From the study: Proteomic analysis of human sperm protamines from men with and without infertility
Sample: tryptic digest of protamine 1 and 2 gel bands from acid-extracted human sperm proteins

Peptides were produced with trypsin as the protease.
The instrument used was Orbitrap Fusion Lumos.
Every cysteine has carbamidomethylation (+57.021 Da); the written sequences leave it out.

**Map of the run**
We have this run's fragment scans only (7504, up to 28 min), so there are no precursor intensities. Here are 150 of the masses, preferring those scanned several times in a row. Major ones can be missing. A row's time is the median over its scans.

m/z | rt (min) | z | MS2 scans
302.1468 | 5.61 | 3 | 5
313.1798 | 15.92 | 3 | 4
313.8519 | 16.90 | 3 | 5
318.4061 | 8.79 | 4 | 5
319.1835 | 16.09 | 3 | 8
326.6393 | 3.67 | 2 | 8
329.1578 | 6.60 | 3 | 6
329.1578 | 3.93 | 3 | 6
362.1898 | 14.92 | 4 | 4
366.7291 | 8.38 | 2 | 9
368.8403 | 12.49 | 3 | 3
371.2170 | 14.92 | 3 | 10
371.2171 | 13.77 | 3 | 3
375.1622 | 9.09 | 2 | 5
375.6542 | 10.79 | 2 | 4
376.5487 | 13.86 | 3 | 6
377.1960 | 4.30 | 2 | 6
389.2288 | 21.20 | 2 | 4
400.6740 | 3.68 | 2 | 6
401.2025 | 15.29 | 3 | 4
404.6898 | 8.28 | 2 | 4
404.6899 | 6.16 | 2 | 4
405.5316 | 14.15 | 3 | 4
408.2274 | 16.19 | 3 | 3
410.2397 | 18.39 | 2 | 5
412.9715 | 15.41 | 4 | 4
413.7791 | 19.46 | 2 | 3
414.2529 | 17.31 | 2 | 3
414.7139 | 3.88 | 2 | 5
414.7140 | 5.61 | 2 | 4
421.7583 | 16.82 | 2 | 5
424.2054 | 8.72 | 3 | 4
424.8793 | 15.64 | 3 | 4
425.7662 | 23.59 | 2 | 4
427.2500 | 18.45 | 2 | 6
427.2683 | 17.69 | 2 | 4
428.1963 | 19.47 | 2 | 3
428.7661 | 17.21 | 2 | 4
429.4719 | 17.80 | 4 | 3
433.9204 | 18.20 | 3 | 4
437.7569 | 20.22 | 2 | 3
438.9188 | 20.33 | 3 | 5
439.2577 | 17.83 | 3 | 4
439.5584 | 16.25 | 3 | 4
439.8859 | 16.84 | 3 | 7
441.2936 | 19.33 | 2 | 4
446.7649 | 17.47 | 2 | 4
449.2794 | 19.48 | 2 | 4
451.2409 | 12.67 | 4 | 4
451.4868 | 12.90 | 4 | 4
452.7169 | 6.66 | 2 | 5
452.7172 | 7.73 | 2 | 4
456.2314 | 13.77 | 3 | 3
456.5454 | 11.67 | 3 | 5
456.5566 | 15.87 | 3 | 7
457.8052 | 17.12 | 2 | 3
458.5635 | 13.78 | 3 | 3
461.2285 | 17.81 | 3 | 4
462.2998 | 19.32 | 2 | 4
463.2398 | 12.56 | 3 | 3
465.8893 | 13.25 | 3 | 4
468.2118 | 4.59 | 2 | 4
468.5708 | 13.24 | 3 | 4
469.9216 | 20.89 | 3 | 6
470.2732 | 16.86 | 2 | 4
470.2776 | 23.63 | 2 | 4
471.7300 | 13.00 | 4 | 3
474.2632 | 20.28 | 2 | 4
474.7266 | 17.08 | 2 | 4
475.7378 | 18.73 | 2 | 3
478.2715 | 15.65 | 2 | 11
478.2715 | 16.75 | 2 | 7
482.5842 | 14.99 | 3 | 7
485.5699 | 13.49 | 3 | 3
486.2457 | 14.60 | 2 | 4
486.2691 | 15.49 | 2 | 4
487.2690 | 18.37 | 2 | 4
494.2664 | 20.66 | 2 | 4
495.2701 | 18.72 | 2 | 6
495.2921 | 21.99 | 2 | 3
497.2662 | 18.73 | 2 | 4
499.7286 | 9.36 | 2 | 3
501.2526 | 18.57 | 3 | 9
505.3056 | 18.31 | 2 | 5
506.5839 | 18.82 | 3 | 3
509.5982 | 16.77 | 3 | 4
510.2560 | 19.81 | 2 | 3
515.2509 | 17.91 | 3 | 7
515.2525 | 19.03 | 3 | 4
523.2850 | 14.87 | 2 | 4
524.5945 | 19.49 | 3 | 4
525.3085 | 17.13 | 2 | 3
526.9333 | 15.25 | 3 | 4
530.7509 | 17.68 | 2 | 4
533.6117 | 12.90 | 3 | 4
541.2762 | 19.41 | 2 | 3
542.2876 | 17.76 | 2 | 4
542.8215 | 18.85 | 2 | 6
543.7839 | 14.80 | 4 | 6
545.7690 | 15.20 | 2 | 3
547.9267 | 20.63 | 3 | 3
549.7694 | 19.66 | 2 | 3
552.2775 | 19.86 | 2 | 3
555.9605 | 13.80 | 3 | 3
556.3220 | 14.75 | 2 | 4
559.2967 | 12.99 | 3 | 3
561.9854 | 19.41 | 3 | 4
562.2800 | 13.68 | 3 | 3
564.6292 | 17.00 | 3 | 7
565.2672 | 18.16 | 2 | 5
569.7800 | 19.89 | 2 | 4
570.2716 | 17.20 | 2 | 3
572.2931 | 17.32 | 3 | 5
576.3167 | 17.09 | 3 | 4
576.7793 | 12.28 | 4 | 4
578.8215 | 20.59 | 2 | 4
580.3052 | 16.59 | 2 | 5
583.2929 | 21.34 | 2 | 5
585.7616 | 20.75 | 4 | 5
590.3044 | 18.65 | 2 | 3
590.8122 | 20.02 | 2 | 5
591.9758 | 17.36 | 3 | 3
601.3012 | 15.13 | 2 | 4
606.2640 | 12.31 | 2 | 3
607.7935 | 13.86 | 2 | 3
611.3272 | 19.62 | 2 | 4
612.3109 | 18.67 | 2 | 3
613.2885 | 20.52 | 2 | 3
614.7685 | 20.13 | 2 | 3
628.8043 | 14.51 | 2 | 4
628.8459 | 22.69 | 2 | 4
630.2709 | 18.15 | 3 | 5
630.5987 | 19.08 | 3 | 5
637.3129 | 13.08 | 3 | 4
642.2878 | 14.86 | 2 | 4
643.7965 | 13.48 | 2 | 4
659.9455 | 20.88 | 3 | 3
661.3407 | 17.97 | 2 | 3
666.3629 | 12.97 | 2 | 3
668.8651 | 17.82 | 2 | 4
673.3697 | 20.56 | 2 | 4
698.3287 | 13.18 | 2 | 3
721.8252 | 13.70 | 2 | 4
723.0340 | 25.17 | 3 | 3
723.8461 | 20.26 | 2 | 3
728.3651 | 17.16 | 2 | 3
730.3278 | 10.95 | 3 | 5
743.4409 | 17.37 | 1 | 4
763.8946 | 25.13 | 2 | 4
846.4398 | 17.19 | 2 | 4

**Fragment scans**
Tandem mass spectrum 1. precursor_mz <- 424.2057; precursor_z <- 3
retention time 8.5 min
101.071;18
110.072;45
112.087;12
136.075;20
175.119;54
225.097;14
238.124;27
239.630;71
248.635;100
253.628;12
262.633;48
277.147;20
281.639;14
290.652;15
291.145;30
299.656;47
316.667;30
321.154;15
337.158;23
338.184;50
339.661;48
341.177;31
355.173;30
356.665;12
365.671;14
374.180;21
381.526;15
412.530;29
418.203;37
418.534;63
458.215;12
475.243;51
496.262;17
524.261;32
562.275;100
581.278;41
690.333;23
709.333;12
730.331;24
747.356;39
Rank 1: ERTHGQSHYR 99%
Protein: Protamine-2 (PRM2, P04554)
Matched peaks: 562.28 -> y4; 418.53 -> prec-NH3+++; 175.12 -> y1; 475.24 -> y3; 338.18 -> y2; 262.63 -> b4++; 110.07 -> immonium H; 581.28 -> b5; 747.36 -> y6; 418.20 -> prec-H2O+++; 524.26 -> b4; 355.17 -> b6++; 291.15 -> b5++; 238.12 -> y3++; 730.33 -> y6-NH3; 337.16 -> y5-NH3++; 690.33 -> y5; 374.18 -> y6++; 136.08 -> immonium Y; 101.07 -> immonium Q; 496.26 -> a4; 321.15 -> y2-NH3; 365.67 -> y6-NH3++; 281.64 -> y4++; 225.10 -> internal-SH; 458.22 -> y3-NH3; 709.33 -> b6; 112.09 -> immonium R-NH3; 253.63 -> b4-H2O++

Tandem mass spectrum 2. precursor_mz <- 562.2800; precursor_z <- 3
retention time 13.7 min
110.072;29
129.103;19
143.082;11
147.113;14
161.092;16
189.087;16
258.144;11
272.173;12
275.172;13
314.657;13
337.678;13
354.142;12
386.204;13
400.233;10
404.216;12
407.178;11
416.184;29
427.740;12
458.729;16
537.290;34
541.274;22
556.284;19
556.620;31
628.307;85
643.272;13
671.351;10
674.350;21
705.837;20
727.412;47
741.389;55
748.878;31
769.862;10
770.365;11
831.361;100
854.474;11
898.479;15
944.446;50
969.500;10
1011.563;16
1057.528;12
Rank 1: STNREQDLLSHEQK 99%
Protein: Semenogelin-1 (SEMG1, P04279)
Matched peaks: 831.36 -> b7; 628.31 -> y5; 741.39 -> y6; 944.45 -> b8; 748.88 -> y12++; 416.18 -> b7++; 110.07 -> immonium H; 541.27 -> y4; 705.84 -> b12++; 129.10 -> y1-H2O; 161.09 -> a2; 189.09 -> b2; 147.11 -> y1; 314.66 -> y5++; 275.17 -> y2; 386.20 -> y3-H2O; 1057.53 -> b9; 427.74 -> y7++; 354.14 -> internal-SHE; 404.22 -> y3; 407.18 -> b7-H2O++; 770.37 -> b13++ iso1; 258.14 -> y2-NH3; 854.47 -> y7; 969.50 -> y8; 769.86 -> b13++

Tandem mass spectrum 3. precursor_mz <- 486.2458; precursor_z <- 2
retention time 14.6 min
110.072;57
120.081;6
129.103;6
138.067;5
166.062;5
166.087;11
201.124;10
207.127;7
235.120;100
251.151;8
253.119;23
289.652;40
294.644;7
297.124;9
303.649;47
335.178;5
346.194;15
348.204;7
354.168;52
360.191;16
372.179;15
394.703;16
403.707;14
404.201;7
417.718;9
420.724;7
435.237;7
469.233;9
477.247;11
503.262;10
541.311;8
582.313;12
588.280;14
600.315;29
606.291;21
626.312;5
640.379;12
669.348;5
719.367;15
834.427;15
Rank 1: HPHPHLSF 99%
Protein: Kappa-casein (CSN3, P02668, Bos taurus), a common contaminant
Matched peaks: 235.12 -> b2; 110.07 -> immonium H; 354.17 -> b3-H2O; 303.65 -> b5++; 600.32 -> y5; 253.12 -> y2; 606.29 -> b5; 394.70 -> b7-H2O++; 360.19 -> b6++; 834.43 -> y7; 372.18 -> b3; 588.28 -> b5-H2O; 403.71 -> b7++; 582.31 -> internal-PHPHL; 477.25 -> prec-H2O++; 166.09 -> y1; 503.26 -> y4; 201.12 -> internal-LS; 417.72 -> y7++; 469.23 -> b4; 251.15 -> internal-HL; 294.64 -> b5-H2O++; 348.20 -> internal-PHL; 207.13 -> a2; 435.24 -> internal-PHLS; 120.08 -> immonium F; 669.35 -> internal-PHPHLS

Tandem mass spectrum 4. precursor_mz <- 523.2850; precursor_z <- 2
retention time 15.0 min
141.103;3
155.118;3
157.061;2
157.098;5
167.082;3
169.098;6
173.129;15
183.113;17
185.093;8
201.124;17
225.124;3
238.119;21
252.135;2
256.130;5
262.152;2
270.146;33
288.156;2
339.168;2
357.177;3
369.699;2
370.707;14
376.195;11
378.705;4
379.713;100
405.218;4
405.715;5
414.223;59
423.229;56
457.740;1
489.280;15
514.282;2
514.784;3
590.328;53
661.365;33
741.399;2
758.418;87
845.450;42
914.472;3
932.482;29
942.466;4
Rank 1: LSSPATLNSR 99%
Protein: Trypsin (P00761, Sus scrofa), a common contaminant
Matched peaks: 379.71 -> y7++; 758.42 -> y7; 414.22 -> y8-H2O++; 423.23 -> y8++; 590.33 -> y5; 845.45 -> y8; 270.15 -> b3-H2O; 661.37 -> y6; 932.48 -> y9; 238.12 -> internal-SPA-H2O; 183.11 -> b2-H2O; 201.12 -> b2; 489.28 -> y4; 173.13 -> a2; 370.71 -> y7-H2O++; 376.20 -> y3; 185.09 -> internal-SP; 169.10 -> internal-PA; 157.10 -> internal-SP-CO; 256.13 -> internal-SPA; 141.10 -> internal-PA-CO; 914.47 -> y9-H2O; 514.78 -> prec-H2O++ iso1; 167.08 -> internal-SP-H2O; 357.18 -> internal-SPAT; 514.28 -> prec-H2O++; 262.15 -> y2; 288.16 -> b3; 457.74 -> y9-H2O++

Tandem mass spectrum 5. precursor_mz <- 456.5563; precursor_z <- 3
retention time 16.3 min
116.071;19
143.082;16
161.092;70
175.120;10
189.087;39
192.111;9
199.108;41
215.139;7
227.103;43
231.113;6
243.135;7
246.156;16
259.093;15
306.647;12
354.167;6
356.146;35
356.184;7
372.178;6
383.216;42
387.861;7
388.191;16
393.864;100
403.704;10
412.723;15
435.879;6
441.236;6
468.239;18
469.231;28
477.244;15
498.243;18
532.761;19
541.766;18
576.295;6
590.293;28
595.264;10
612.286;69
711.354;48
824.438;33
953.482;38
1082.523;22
Rank 1: TSPEELVNDHAR 99%
Protein: Sperm protein associated with the nucleus on the X chromosome C (SPANXC, Q9NY87) (or a close relative)
Matched peaks: 393.86 -> y10+++; 161.09 -> a2; 612.29 -> y5; 711.35 -> y6; 227.10 -> internal-PE; 383.22 -> y3; 199.11 -> internal-PE-CO; 189.09 -> b2; 953.48 -> y8; 356.15 -> internal-PEE; 824.44 -> y7; 590.29 -> y10++; 469.23 -> internal-PEEL; 1082.52 -> y9; 532.76 -> y9-H2O++; 468.24 -> y8-H2O++; 541.77 -> y9++; 498.24 -> y4; 246.16 -> y2; 412.72 -> y7++; 477.24 -> y8++; 259.09 -> internal-EE; 306.65 -> y5++; 175.12 -> y1; 595.26 -> y5-NH3; 192.11 -> y3++; 215.14 -> internal-EL-CO; 356.18 -> y6++; 243.14 -> internal-EL; 372.18 -> internal-EEL; 354.17 -> internal-EEL-H2O

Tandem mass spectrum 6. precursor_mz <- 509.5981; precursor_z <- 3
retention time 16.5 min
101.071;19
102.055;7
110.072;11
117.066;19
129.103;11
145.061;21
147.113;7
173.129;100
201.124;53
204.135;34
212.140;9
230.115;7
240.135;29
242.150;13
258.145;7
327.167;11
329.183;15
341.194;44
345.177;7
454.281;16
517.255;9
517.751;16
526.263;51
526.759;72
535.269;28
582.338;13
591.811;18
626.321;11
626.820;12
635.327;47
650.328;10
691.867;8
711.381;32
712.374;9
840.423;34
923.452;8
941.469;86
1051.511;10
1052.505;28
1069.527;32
Rank 1: GSISIQTEEQIHGK 99%
Protein: Semenogelin-2 (SEMG2, Q02383)
Matched peaks: 173.13 -> internal-SI-CO; 941.47 -> y8; 526.76 -> y9-NH3++; 201.12 -> internal-SI; 526.26 -> y9-H2O++; 635.33 -> y11++; 341.19 -> y3; 840.42 -> y7; 204.14 -> y2; 711.38 -> y6; 1069.53 -> y9; 240.14 -> b3-H2O; 535.27 -> y9++; 1052.51 -> y9-NH3; 145.06 -> b2; 101.07 -> immonium Q; 117.07 -> a2; 591.81 -> y10++; 454.28 -> y4; 329.18 -> internal-SIQ; 242.15 -> internal-IQ; 582.34 -> y5; 626.82 -> y11-NH3++; 626.32 -> y11-H2O++; 327.17 -> b4-H2O; 110.07 -> immonium H; 129.10 -> y1-H2O; 1051.51 -> y9-H2O; 923.45 -> y8-H2O; 691.87 -> y12++; 258.15 -> b3; 147.11 -> y1; 345.18 -> b4; 230.12 -> internal-QT; 102.06 -> immonium E

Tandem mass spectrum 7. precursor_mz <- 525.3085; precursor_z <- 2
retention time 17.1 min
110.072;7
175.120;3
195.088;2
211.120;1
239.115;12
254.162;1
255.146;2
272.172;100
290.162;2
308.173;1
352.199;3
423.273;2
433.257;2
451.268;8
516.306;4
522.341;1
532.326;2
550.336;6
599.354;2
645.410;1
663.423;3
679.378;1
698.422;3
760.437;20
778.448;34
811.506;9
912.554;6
Rank 1: HTLVVLDPR 99%
Protein: Protein-glutamine gamma-glutamyltransferase 4 (TGM4, P49221)
Matched peaks: 272.17 -> y2; 778.45 -> b7; 760.44 -> b7-H2O; 239.12 -> b2; 811.51 -> y7; 451.27 -> b4; 110.07 -> immonium H; 912.55 -> y8; 550.34 -> b5; 516.31 -> prec-H2O++; 352.20 -> b3; 175.12 -> y1; 698.42 -> y6; 663.42 -> b6; 433.26 -> b4-H2O; 255.15 -> y2-NH3; 599.35 -> y5; 423.27 -> a4; 532.33 -> b5-H2O; 522.34 -> a5; 254.16 -> y2-H2O; 645.41 -> b6-H2O; 211.12 -> a2

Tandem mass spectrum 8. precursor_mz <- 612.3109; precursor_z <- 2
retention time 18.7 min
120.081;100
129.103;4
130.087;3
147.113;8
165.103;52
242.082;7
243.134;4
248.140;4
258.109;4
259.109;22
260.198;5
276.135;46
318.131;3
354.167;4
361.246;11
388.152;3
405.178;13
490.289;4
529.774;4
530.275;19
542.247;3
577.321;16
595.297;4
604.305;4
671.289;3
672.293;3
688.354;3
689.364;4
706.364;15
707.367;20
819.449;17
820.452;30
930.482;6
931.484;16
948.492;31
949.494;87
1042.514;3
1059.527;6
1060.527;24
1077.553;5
Rank 1: FQELESETLK 99%
Protein: Prostatic acid phosphatase (ACP3, P15309)
Matched peaks: 120.08 -> immonium F; 276.14 -> b2; 948.49 -> y8; 259.11 -> b2-NH3; 819.45 -> y7; 577.32 -> y5; 706.36 -> y6; 405.18 -> b3; 361.25 -> y3; 147.11 -> y1; 1059.53 -> y9-NH3; 930.48 -> y8-H2O; 260.20 -> y2; 258.11 -> internal-QE; 529.77 -> y9-H2O++; 129.10 -> y1-H2O; 248.14 -> a2; 243.13 -> internal-EL; 490.29 -> y4; 388.15 -> b3-NH3; 688.35 -> y6-H2O; 318.13 -> internal-SET; 130.09 -> y1-NH3

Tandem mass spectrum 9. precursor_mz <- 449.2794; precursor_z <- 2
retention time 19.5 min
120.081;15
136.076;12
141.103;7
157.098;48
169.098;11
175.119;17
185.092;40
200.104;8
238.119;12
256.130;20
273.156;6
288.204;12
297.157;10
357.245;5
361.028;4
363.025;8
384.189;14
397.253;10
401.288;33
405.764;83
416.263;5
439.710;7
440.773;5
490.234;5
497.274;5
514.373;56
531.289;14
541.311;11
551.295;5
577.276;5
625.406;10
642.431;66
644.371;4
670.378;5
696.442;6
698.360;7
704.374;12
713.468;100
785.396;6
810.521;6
Rank 1: SPAQILLR 99%
Protein: Aldo-keto reductase family 1 member A1 (AKR1A1, P14550) (or a close relative)
Matched peaks: 713.47 -> y6; 405.76 -> y7++; 642.43 -> y5; 514.37 -> y4; 157.10 -> a2; 185.09 -> b2; 401.29 -> y3; 256.13 -> b3; 175.12 -> y1; 384.19 -> b4; 238.12 -> b3-H2O; 288.20 -> y2; 169.10 -> internal-PA; 297.16 -> internal-PAQ; 397.25 -> y7-NH3++; 625.41 -> y5-NH3; 200.10 -> internal-AQ; 141.10 -> internal-PA-CO; 696.44 -> y6-NH3; 810.52 -> y7; 497.27 -> b5

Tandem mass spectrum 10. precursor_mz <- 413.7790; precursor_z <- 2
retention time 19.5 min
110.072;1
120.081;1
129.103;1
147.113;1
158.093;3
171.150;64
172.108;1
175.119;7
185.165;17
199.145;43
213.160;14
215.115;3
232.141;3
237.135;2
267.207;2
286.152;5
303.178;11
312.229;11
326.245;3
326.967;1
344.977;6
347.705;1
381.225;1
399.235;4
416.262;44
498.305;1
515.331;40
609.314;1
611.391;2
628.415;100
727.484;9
Rank 1: VVLVLAGR 99%
Protein: Large ribosomal subunit protein eL27 (RPL27, P61353)
Matched peaks: 628.42 -> y6; 171.15 -> a2; 416.26 -> y4; 199.15 -> b2; 515.33 -> y5; 185.17 -> internal-VL-CO; 213.16 -> internal-VL; 303.18 -> y3; 312.23 -> b3; 727.48 -> y7; 175.12 -> y1; 286.15 -> y3-NH3; 399.24 -> y4-NH3; 215.12 -> y2-NH3; 232.14 -> y2; 326.25 -> internal-LVL; 158.09 -> y1-NH3; 611.39 -> y6-NH3; 498.31 -> y5-NH3

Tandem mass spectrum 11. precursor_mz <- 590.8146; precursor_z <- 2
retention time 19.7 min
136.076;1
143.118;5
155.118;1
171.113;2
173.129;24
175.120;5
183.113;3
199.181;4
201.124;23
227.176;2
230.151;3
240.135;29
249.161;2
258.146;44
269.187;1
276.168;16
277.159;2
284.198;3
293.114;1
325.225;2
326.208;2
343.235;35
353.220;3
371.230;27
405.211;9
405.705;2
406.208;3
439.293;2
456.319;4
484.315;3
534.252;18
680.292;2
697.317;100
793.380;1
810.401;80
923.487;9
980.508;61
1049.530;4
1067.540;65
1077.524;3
Rank 1: ISGLIYEETR 99%
Protein: Histone H4 (H4C1, P62805)
Matched peaks: 697.32 -> y5; 810.40 -> y6; 1067.54 -> y9; 980.51 -> y8; 258.15 -> b3; 343.24 -> a4; 240.14 -> b3-H2O; 371.23 -> b4; 173.13 -> a2; 201.12 -> b2; 534.25 -> y4; 276.17 -> y2; 405.21 -> y3; 923.49 -> y7; 175.12 -> y1; 143.12 -> internal-GL-CO; 199.18 -> internal-LI-CO; 1049.53 -> y9-H2O; 456.32 -> a5; 230.15 -> a3; 353.22 -> b4-H2O; 284.20 -> internal-GLI; 183.11 -> b2-H2O; 484.32 -> b5; 171.11 -> internal-GL; 227.18 -> internal-LI; 405.71 -> y6++; 680.29 -> y5-NH3; 136.08 -> immonium Y; 293.11 -> internal-YE; 793.38 -> y6-NH3

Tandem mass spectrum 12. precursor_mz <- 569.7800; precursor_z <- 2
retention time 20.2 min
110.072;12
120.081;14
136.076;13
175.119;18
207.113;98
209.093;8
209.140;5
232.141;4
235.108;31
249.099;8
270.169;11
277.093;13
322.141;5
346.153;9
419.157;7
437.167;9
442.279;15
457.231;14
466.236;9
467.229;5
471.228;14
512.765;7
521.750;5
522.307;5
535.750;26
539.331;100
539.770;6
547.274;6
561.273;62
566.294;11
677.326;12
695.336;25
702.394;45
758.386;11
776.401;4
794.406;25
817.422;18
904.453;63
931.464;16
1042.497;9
Rank 1: SFSDYPPLGR 99%
Protein: Elongation factor 1-alpha 1 (EEF1A1, P68104) (or a close relative)
Matched peaks: 539.33 -> y5; 207.11 -> a2; 904.45 -> y8; 561.27 -> prec-NH3++; 702.39 -> y6; 235.11 -> b2; 817.42 -> y7; 175.12 -> y1; 442.28 -> y4; 120.08 -> immonium F; 136.08 -> immonium Y; 270.17 -> y5++; 437.17 -> b4; 419.16 -> b4-H2O; 522.31 -> y5-NH3; 322.14 -> b3; 232.14 -> y2

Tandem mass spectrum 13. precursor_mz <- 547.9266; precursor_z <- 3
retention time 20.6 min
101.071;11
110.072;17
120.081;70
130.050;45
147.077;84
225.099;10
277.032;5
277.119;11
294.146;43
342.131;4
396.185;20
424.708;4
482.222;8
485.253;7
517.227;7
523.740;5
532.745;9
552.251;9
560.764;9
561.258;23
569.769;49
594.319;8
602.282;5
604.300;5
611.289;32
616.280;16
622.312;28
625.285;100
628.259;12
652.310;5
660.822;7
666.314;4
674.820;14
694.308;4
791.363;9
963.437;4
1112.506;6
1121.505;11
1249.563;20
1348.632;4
Rank 1: HSLFHPEDTGQVFQ 99%
Protein: Prostate-specific antigen (KLK3, P07288)
Matched peaks: 625.29 -> b11++; 147.08 -> y1; 120.08 -> immonium F; 130.05 -> y1-NH3; 294.15 -> y2; 622.31 -> b5; 561.26 -> b10++; 1249.56 -> b11; 110.07 -> immonium H; 616.28 -> b11-H2O++; 674.82 -> b12++; 628.26 -> internal-PEDTGQ; 1121.51 -> b10; 101.07 -> immonium Q; 277.12 -> y2-NH3; 225.10 -> b2; 532.75 -> b9++; 552.25 -> b10-H2O++; 594.32 -> a5; 482.22 -> b8++; 485.25 -> b4; 604.30 -> b5-H2O; 523.74 -> b9-H2O++; 963.44 -> b8; 424.71 -> b7++; 1348.63 -> b12; 342.13 -> internal-PED

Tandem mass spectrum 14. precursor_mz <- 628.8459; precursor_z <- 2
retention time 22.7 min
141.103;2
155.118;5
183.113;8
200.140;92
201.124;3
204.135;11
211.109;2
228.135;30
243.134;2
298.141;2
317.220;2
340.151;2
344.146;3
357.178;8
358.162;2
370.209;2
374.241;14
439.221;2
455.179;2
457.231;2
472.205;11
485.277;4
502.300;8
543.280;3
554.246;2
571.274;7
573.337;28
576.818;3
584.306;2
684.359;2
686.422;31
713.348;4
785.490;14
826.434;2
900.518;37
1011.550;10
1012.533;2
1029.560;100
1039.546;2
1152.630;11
Rank 1: NIEDVIAQGIGK 99%
Protein: Large ribosomal subunit protein P2 (RPLP2, P05387)
Matched peaks: 1029.56 -> y10; 200.14 -> a2; 900.52 -> y9; 686.42 -> y7; 228.14 -> b2; 573.34 -> y6; 785.49 -> y8; 374.24 -> y4; 472.21 -> b4; 204.14 -> y2; 1011.55 -> y10-H2O; 357.18 -> b3; 502.30 -> y5; 571.27 -> b5; 485.28 -> y5-NH3; 543.28 -> a5; 344.15 -> internal-EDV; 455.18 -> b4-NH3; 317.22 -> y3; 370.21 -> internal-IAQG; 340.15 -> b3-NH3; 457.23 -> internal-IEDV; 554.25 -> b5-NH3; 684.36 -> b6; 243.13 -> internal-IE; 358.16 -> internal-IED; 1012.53 -> y10-NH3; 211.11 -> b2-NH3

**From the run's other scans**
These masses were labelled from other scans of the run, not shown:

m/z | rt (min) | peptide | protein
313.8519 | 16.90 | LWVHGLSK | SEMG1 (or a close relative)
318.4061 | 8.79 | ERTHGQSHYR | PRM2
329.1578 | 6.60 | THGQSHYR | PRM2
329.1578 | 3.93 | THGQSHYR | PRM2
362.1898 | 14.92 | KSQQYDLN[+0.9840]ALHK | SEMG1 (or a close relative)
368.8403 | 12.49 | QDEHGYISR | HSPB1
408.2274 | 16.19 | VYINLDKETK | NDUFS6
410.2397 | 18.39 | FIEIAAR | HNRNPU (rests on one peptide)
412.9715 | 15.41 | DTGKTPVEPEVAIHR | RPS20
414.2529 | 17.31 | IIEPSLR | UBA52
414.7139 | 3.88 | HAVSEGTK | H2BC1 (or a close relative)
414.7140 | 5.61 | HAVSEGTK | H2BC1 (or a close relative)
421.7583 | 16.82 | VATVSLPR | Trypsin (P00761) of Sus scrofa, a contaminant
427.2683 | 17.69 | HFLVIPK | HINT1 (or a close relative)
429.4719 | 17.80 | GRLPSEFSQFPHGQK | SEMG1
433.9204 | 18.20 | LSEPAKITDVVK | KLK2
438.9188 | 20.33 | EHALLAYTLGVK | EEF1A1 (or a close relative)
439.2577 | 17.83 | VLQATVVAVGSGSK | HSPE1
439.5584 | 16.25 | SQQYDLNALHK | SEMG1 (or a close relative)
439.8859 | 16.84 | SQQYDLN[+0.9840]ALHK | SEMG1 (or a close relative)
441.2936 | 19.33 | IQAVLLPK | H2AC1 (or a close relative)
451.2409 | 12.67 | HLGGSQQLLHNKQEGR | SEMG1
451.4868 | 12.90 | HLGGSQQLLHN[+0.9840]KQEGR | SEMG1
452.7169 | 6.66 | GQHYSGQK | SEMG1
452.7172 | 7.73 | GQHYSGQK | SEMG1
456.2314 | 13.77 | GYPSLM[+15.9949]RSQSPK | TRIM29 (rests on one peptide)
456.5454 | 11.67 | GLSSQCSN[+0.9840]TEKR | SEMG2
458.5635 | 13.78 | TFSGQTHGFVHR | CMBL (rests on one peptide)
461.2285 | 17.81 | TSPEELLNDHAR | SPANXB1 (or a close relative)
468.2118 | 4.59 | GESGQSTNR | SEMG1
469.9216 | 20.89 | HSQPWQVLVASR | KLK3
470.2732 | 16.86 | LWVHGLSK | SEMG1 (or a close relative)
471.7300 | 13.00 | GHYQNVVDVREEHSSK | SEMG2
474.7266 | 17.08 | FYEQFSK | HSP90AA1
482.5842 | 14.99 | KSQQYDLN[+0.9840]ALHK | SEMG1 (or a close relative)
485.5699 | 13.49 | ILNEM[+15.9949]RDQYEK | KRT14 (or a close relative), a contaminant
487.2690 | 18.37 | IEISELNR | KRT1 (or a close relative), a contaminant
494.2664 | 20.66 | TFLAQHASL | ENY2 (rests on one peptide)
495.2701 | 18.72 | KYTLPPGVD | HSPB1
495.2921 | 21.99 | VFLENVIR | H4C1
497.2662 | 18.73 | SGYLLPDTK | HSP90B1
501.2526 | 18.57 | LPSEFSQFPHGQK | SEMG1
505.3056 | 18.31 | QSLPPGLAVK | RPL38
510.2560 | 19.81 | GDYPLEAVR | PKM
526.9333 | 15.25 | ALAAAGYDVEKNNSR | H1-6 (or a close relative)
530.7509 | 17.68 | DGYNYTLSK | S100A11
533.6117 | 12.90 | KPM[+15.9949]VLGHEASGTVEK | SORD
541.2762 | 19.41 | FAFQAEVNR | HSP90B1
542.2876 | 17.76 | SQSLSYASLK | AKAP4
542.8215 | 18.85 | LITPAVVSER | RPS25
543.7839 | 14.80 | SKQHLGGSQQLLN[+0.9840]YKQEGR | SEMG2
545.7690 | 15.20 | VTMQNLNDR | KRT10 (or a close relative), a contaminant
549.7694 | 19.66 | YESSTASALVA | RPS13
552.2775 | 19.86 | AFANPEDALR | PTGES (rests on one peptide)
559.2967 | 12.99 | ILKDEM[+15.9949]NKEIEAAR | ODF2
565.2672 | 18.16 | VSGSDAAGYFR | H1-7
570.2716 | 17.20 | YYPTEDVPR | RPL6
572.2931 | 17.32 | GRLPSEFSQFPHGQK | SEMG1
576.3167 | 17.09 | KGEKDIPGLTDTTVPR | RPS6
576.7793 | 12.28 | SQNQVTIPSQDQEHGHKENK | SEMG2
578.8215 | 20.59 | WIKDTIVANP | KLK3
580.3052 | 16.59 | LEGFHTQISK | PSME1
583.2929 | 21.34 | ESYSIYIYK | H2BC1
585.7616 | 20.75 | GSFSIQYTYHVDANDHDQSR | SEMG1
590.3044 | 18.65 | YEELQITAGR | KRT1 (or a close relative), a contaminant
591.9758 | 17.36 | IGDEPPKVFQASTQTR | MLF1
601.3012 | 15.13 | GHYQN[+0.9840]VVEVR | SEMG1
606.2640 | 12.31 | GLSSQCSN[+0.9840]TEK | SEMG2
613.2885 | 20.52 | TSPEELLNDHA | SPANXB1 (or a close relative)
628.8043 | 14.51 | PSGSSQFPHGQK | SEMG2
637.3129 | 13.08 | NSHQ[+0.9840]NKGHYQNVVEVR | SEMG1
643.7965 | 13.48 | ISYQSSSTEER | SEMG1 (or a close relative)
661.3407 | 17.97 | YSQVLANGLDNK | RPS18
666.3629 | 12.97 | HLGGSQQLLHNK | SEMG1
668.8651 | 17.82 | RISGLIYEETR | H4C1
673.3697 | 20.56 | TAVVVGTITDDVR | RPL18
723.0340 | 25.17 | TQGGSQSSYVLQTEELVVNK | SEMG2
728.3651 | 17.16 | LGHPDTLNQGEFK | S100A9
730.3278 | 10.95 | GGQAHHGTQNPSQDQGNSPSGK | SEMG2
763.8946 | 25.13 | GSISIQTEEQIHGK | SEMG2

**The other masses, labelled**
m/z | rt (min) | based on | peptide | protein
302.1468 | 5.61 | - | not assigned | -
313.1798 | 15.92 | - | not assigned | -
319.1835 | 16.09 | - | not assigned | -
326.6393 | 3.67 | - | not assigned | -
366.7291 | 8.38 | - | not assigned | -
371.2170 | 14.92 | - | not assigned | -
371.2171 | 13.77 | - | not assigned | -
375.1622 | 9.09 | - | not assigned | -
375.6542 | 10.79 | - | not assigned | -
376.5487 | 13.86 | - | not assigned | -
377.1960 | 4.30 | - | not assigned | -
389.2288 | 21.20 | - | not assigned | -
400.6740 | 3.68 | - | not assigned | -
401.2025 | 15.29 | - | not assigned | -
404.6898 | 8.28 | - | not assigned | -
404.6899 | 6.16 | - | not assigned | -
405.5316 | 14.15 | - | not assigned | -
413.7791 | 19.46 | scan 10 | VVLVLAGR | RPL27
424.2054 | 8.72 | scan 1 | ERTHGQSHYR | PRM2
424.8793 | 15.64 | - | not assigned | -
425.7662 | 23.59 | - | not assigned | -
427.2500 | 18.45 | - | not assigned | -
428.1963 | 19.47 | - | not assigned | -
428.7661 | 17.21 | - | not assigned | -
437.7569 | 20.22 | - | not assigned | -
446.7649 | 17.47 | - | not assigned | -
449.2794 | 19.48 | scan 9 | SPAQILLR | AKR1A1 (or a close relative)
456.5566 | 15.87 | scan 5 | TSPEELVNDHAR | SPANXC (or a close relative)
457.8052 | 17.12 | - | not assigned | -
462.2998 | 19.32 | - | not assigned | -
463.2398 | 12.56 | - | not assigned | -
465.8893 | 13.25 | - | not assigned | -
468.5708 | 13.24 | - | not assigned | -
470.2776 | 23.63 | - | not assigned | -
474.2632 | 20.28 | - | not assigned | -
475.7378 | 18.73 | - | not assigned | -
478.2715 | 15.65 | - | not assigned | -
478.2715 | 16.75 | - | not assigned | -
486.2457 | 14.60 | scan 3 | HPHPHLSF | CSN3 of Bos taurus, a contaminant
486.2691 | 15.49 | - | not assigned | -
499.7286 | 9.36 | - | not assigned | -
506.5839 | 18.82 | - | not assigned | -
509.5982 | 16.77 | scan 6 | GSISIQTEEQIHGK | SEMG2
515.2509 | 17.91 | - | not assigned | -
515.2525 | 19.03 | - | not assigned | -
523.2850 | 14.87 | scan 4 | LSSPATLNSR | Trypsin (P00761) of Sus scrofa, a contaminant
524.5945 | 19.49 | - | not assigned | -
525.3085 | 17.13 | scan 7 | HTLVVLDPR | TGM4
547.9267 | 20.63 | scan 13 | HSLFHPEDTGQVFQ | KLK3
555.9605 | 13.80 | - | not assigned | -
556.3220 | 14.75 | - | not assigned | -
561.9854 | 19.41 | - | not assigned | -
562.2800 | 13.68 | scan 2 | STNREQDLLSHEQK | SEMG1
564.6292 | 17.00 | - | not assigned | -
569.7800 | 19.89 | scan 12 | SFSDYPPLGR | EEF1A1 (or a close relative)
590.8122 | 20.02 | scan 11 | ISGLIYEETR | H4C1
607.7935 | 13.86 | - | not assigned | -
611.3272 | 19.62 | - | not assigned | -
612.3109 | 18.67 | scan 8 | FQELESETLK | ACP3
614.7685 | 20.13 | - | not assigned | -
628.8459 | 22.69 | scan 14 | NIEDVIAQGIGK | RPLP2
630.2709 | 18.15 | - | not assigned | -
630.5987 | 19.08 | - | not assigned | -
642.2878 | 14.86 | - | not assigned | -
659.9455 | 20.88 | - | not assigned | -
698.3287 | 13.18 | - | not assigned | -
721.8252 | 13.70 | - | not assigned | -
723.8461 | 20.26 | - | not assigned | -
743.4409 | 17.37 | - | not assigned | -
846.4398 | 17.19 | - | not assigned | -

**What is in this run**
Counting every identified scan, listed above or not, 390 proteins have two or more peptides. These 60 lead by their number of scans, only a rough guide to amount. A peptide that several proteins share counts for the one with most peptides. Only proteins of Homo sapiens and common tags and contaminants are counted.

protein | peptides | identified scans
Semenogelin-1 (SEMG1, P04279) | 106 | 348
Semenogelin-2 (SEMG2, Q02383) | 90 | 264
A-kinase anchor protein 4 (AKAP4, Q5JQC9) | 43 | 88
Protamine-2 (PRM2, P04554) | 20 | 83
Keratin, type II cytoskeletal 1 (KRT1, P04264), a common contaminant | 38 | 66
Trypsin (P00761, Sus scrofa), a common contaminant | 25 | 46
Heat shock protein beta-1 (HSPB1, P04792) | 22 | 45
Histone H2B type 1-A (H2BC1, Q96A08) | 13 | 42
Keratin, type I cytoskeletal 9 (KRT9, P35527), a common contaminant | 21 | 41
Histone H4 (H4C1, P62805) | 13 | 41
Histone H2A type 1-A (H2AC1, Q96QV6) | 23 | 39
Prostate-specific antigen (KLK3, P07288) | 16 | 38
Keratin, type I cytoskeletal 10 (KRT10, P13645), a common contaminant | 23 | 37
Heat shock-related 70 kDa protein 2 (HSPA2, P54652) | 19 | 28
A-kinase anchor protein 3 (AKAP3, O75969) | 15 | 27
Cathelicidin antimicrobial peptide (CAMP, P49913) | 13 | 27
Prostatic acid phosphatase (ACP3, P15309) | 15 | 26
Peptidyl-prolyl cis-trans isomerase A (PPIA, P62937) | 11 | 26
Keratin, type II cytoskeletal 2 epidermal (KRT2, P35908), a common contaminant | 17 | 25
Elongation factor 1-alpha 1 (EEF1A1, P68104) (or a close relative) | 14 | 25
Sperm protein associated with the nucleus on the X chromosome B1 (SPANXB1, Q9NS25) | 11 | 25
Protein-glutamine gamma-glutamyltransferase 4 (TGM4, P49221) | 13 | 24
Cytochrome c oxidase subunit 5B, mitochondrial (COX5B, P10606) | 11 | 24
Hypoxia up-regulated protein 1 (HYOU1, Q9Y4L1) | 13 | 23
Phosphoglycerate kinase 2 (PGK2, P07205) | 12 | 22
Ferritin heavy chain (FTH1, P02794) | 11 | 22
Histone H1t (H1-6, P22492) | 11 | 22
10 kDa heat shock protein, mitochondrial (HSPE1, P61604) | 8 | 22
Endoplasmic reticulum chaperone BiP (HSPA5, P11021) | 11 | 21
Large ribosomal subunit protein eL27 (RPL27, P61353) | 8 | 21
Sperm protein associated with the nucleus on the X chromosome C (SPANXC, Q9NY87) | 4 | 21
Keratin, type I cytoskeletal 14 (KRT14, P02533), a common contaminant | 16 | 20
Keratin, type II cytoskeletal 6C (KRT6C, P48668) (or a close relative), a common contaminant | 13 | 20
Actin, cytoplasmic 2 (ACTG1, P63261) (or a close relative) | 9 | 18
Small ribosomal subunit protein uS13 (RPS18, P62269) | 9 | 18
Cytochrome c (CYCS, P99999) | 7 | 18
Small ribosomal subunit protein eS24 (RPS24, P62847) | 5 | 18
Clusterin (CLU, P10909) | 12 | 17
Small ribosomal subunit protein uS15 (RPS13, P62277) | 10 | 17
Y-box-binding protein 2 (YBX2, Q9Y2T7) | 8 | 17
Pyruvate kinase PKM (PKM, P14618) | 7 | 17
Endoplasmin (HSP90B1, P14625) | 12 | 16
Phosphatidylethanolamine-binding protein 1 (PEBP1, P30086) | 11 | 16
Large ribosomal subunit protein eL32 (RPL32, P62910) | 9 | 16
Large ribosomal subunit protein uL22 (RPL17, P18621) | 8 | 16
Heat shock protein HSP 90-alpha (HSP90AA1, P07900) | 11 | 15
Glyceraldehyde-3-phosphate dehydrogenase (GAPDH, P04406) | 8 | 15
Profilin-1 (PFN1, P07737) | 7 | 15
Small ribosomal subunit protein uS10 (RPS20, P60866) | 4 | 15
Protein disulfide-isomerase A3 (PDIA3, P30101) | 10 | 14
Phospholipase A2, membrane associated (PLA2G2A, P14555) | 9 | 14
Large ribosomal subunit protein uL29 (RPL35, P42766) | 8 | 14
Protein S100-A9 (S100A9, P06702) | 8 | 14
Testis-specific H1 histone (H1-7, Q75WM6) | 7 | 14
Large ribosomal subunit protein eL8 (RPL7A, P62424) | 9 | 13
Calmodulin-1 (CALM1, P0DP23) | 8 | 13
Ciliary microtubule associated protein 1A (CIMAP1A, Q96PU9) | 8 | 13
Keratin, type II cytoskeletal 5 (KRT5, P13647), a common contaminant | 8 | 13
Large ribosomal subunit protein uL23 (RPL23A, P62750) | 8 | 13
Large ribosomal subunit protein uL24 (RPL26, P61254) | 8 | 13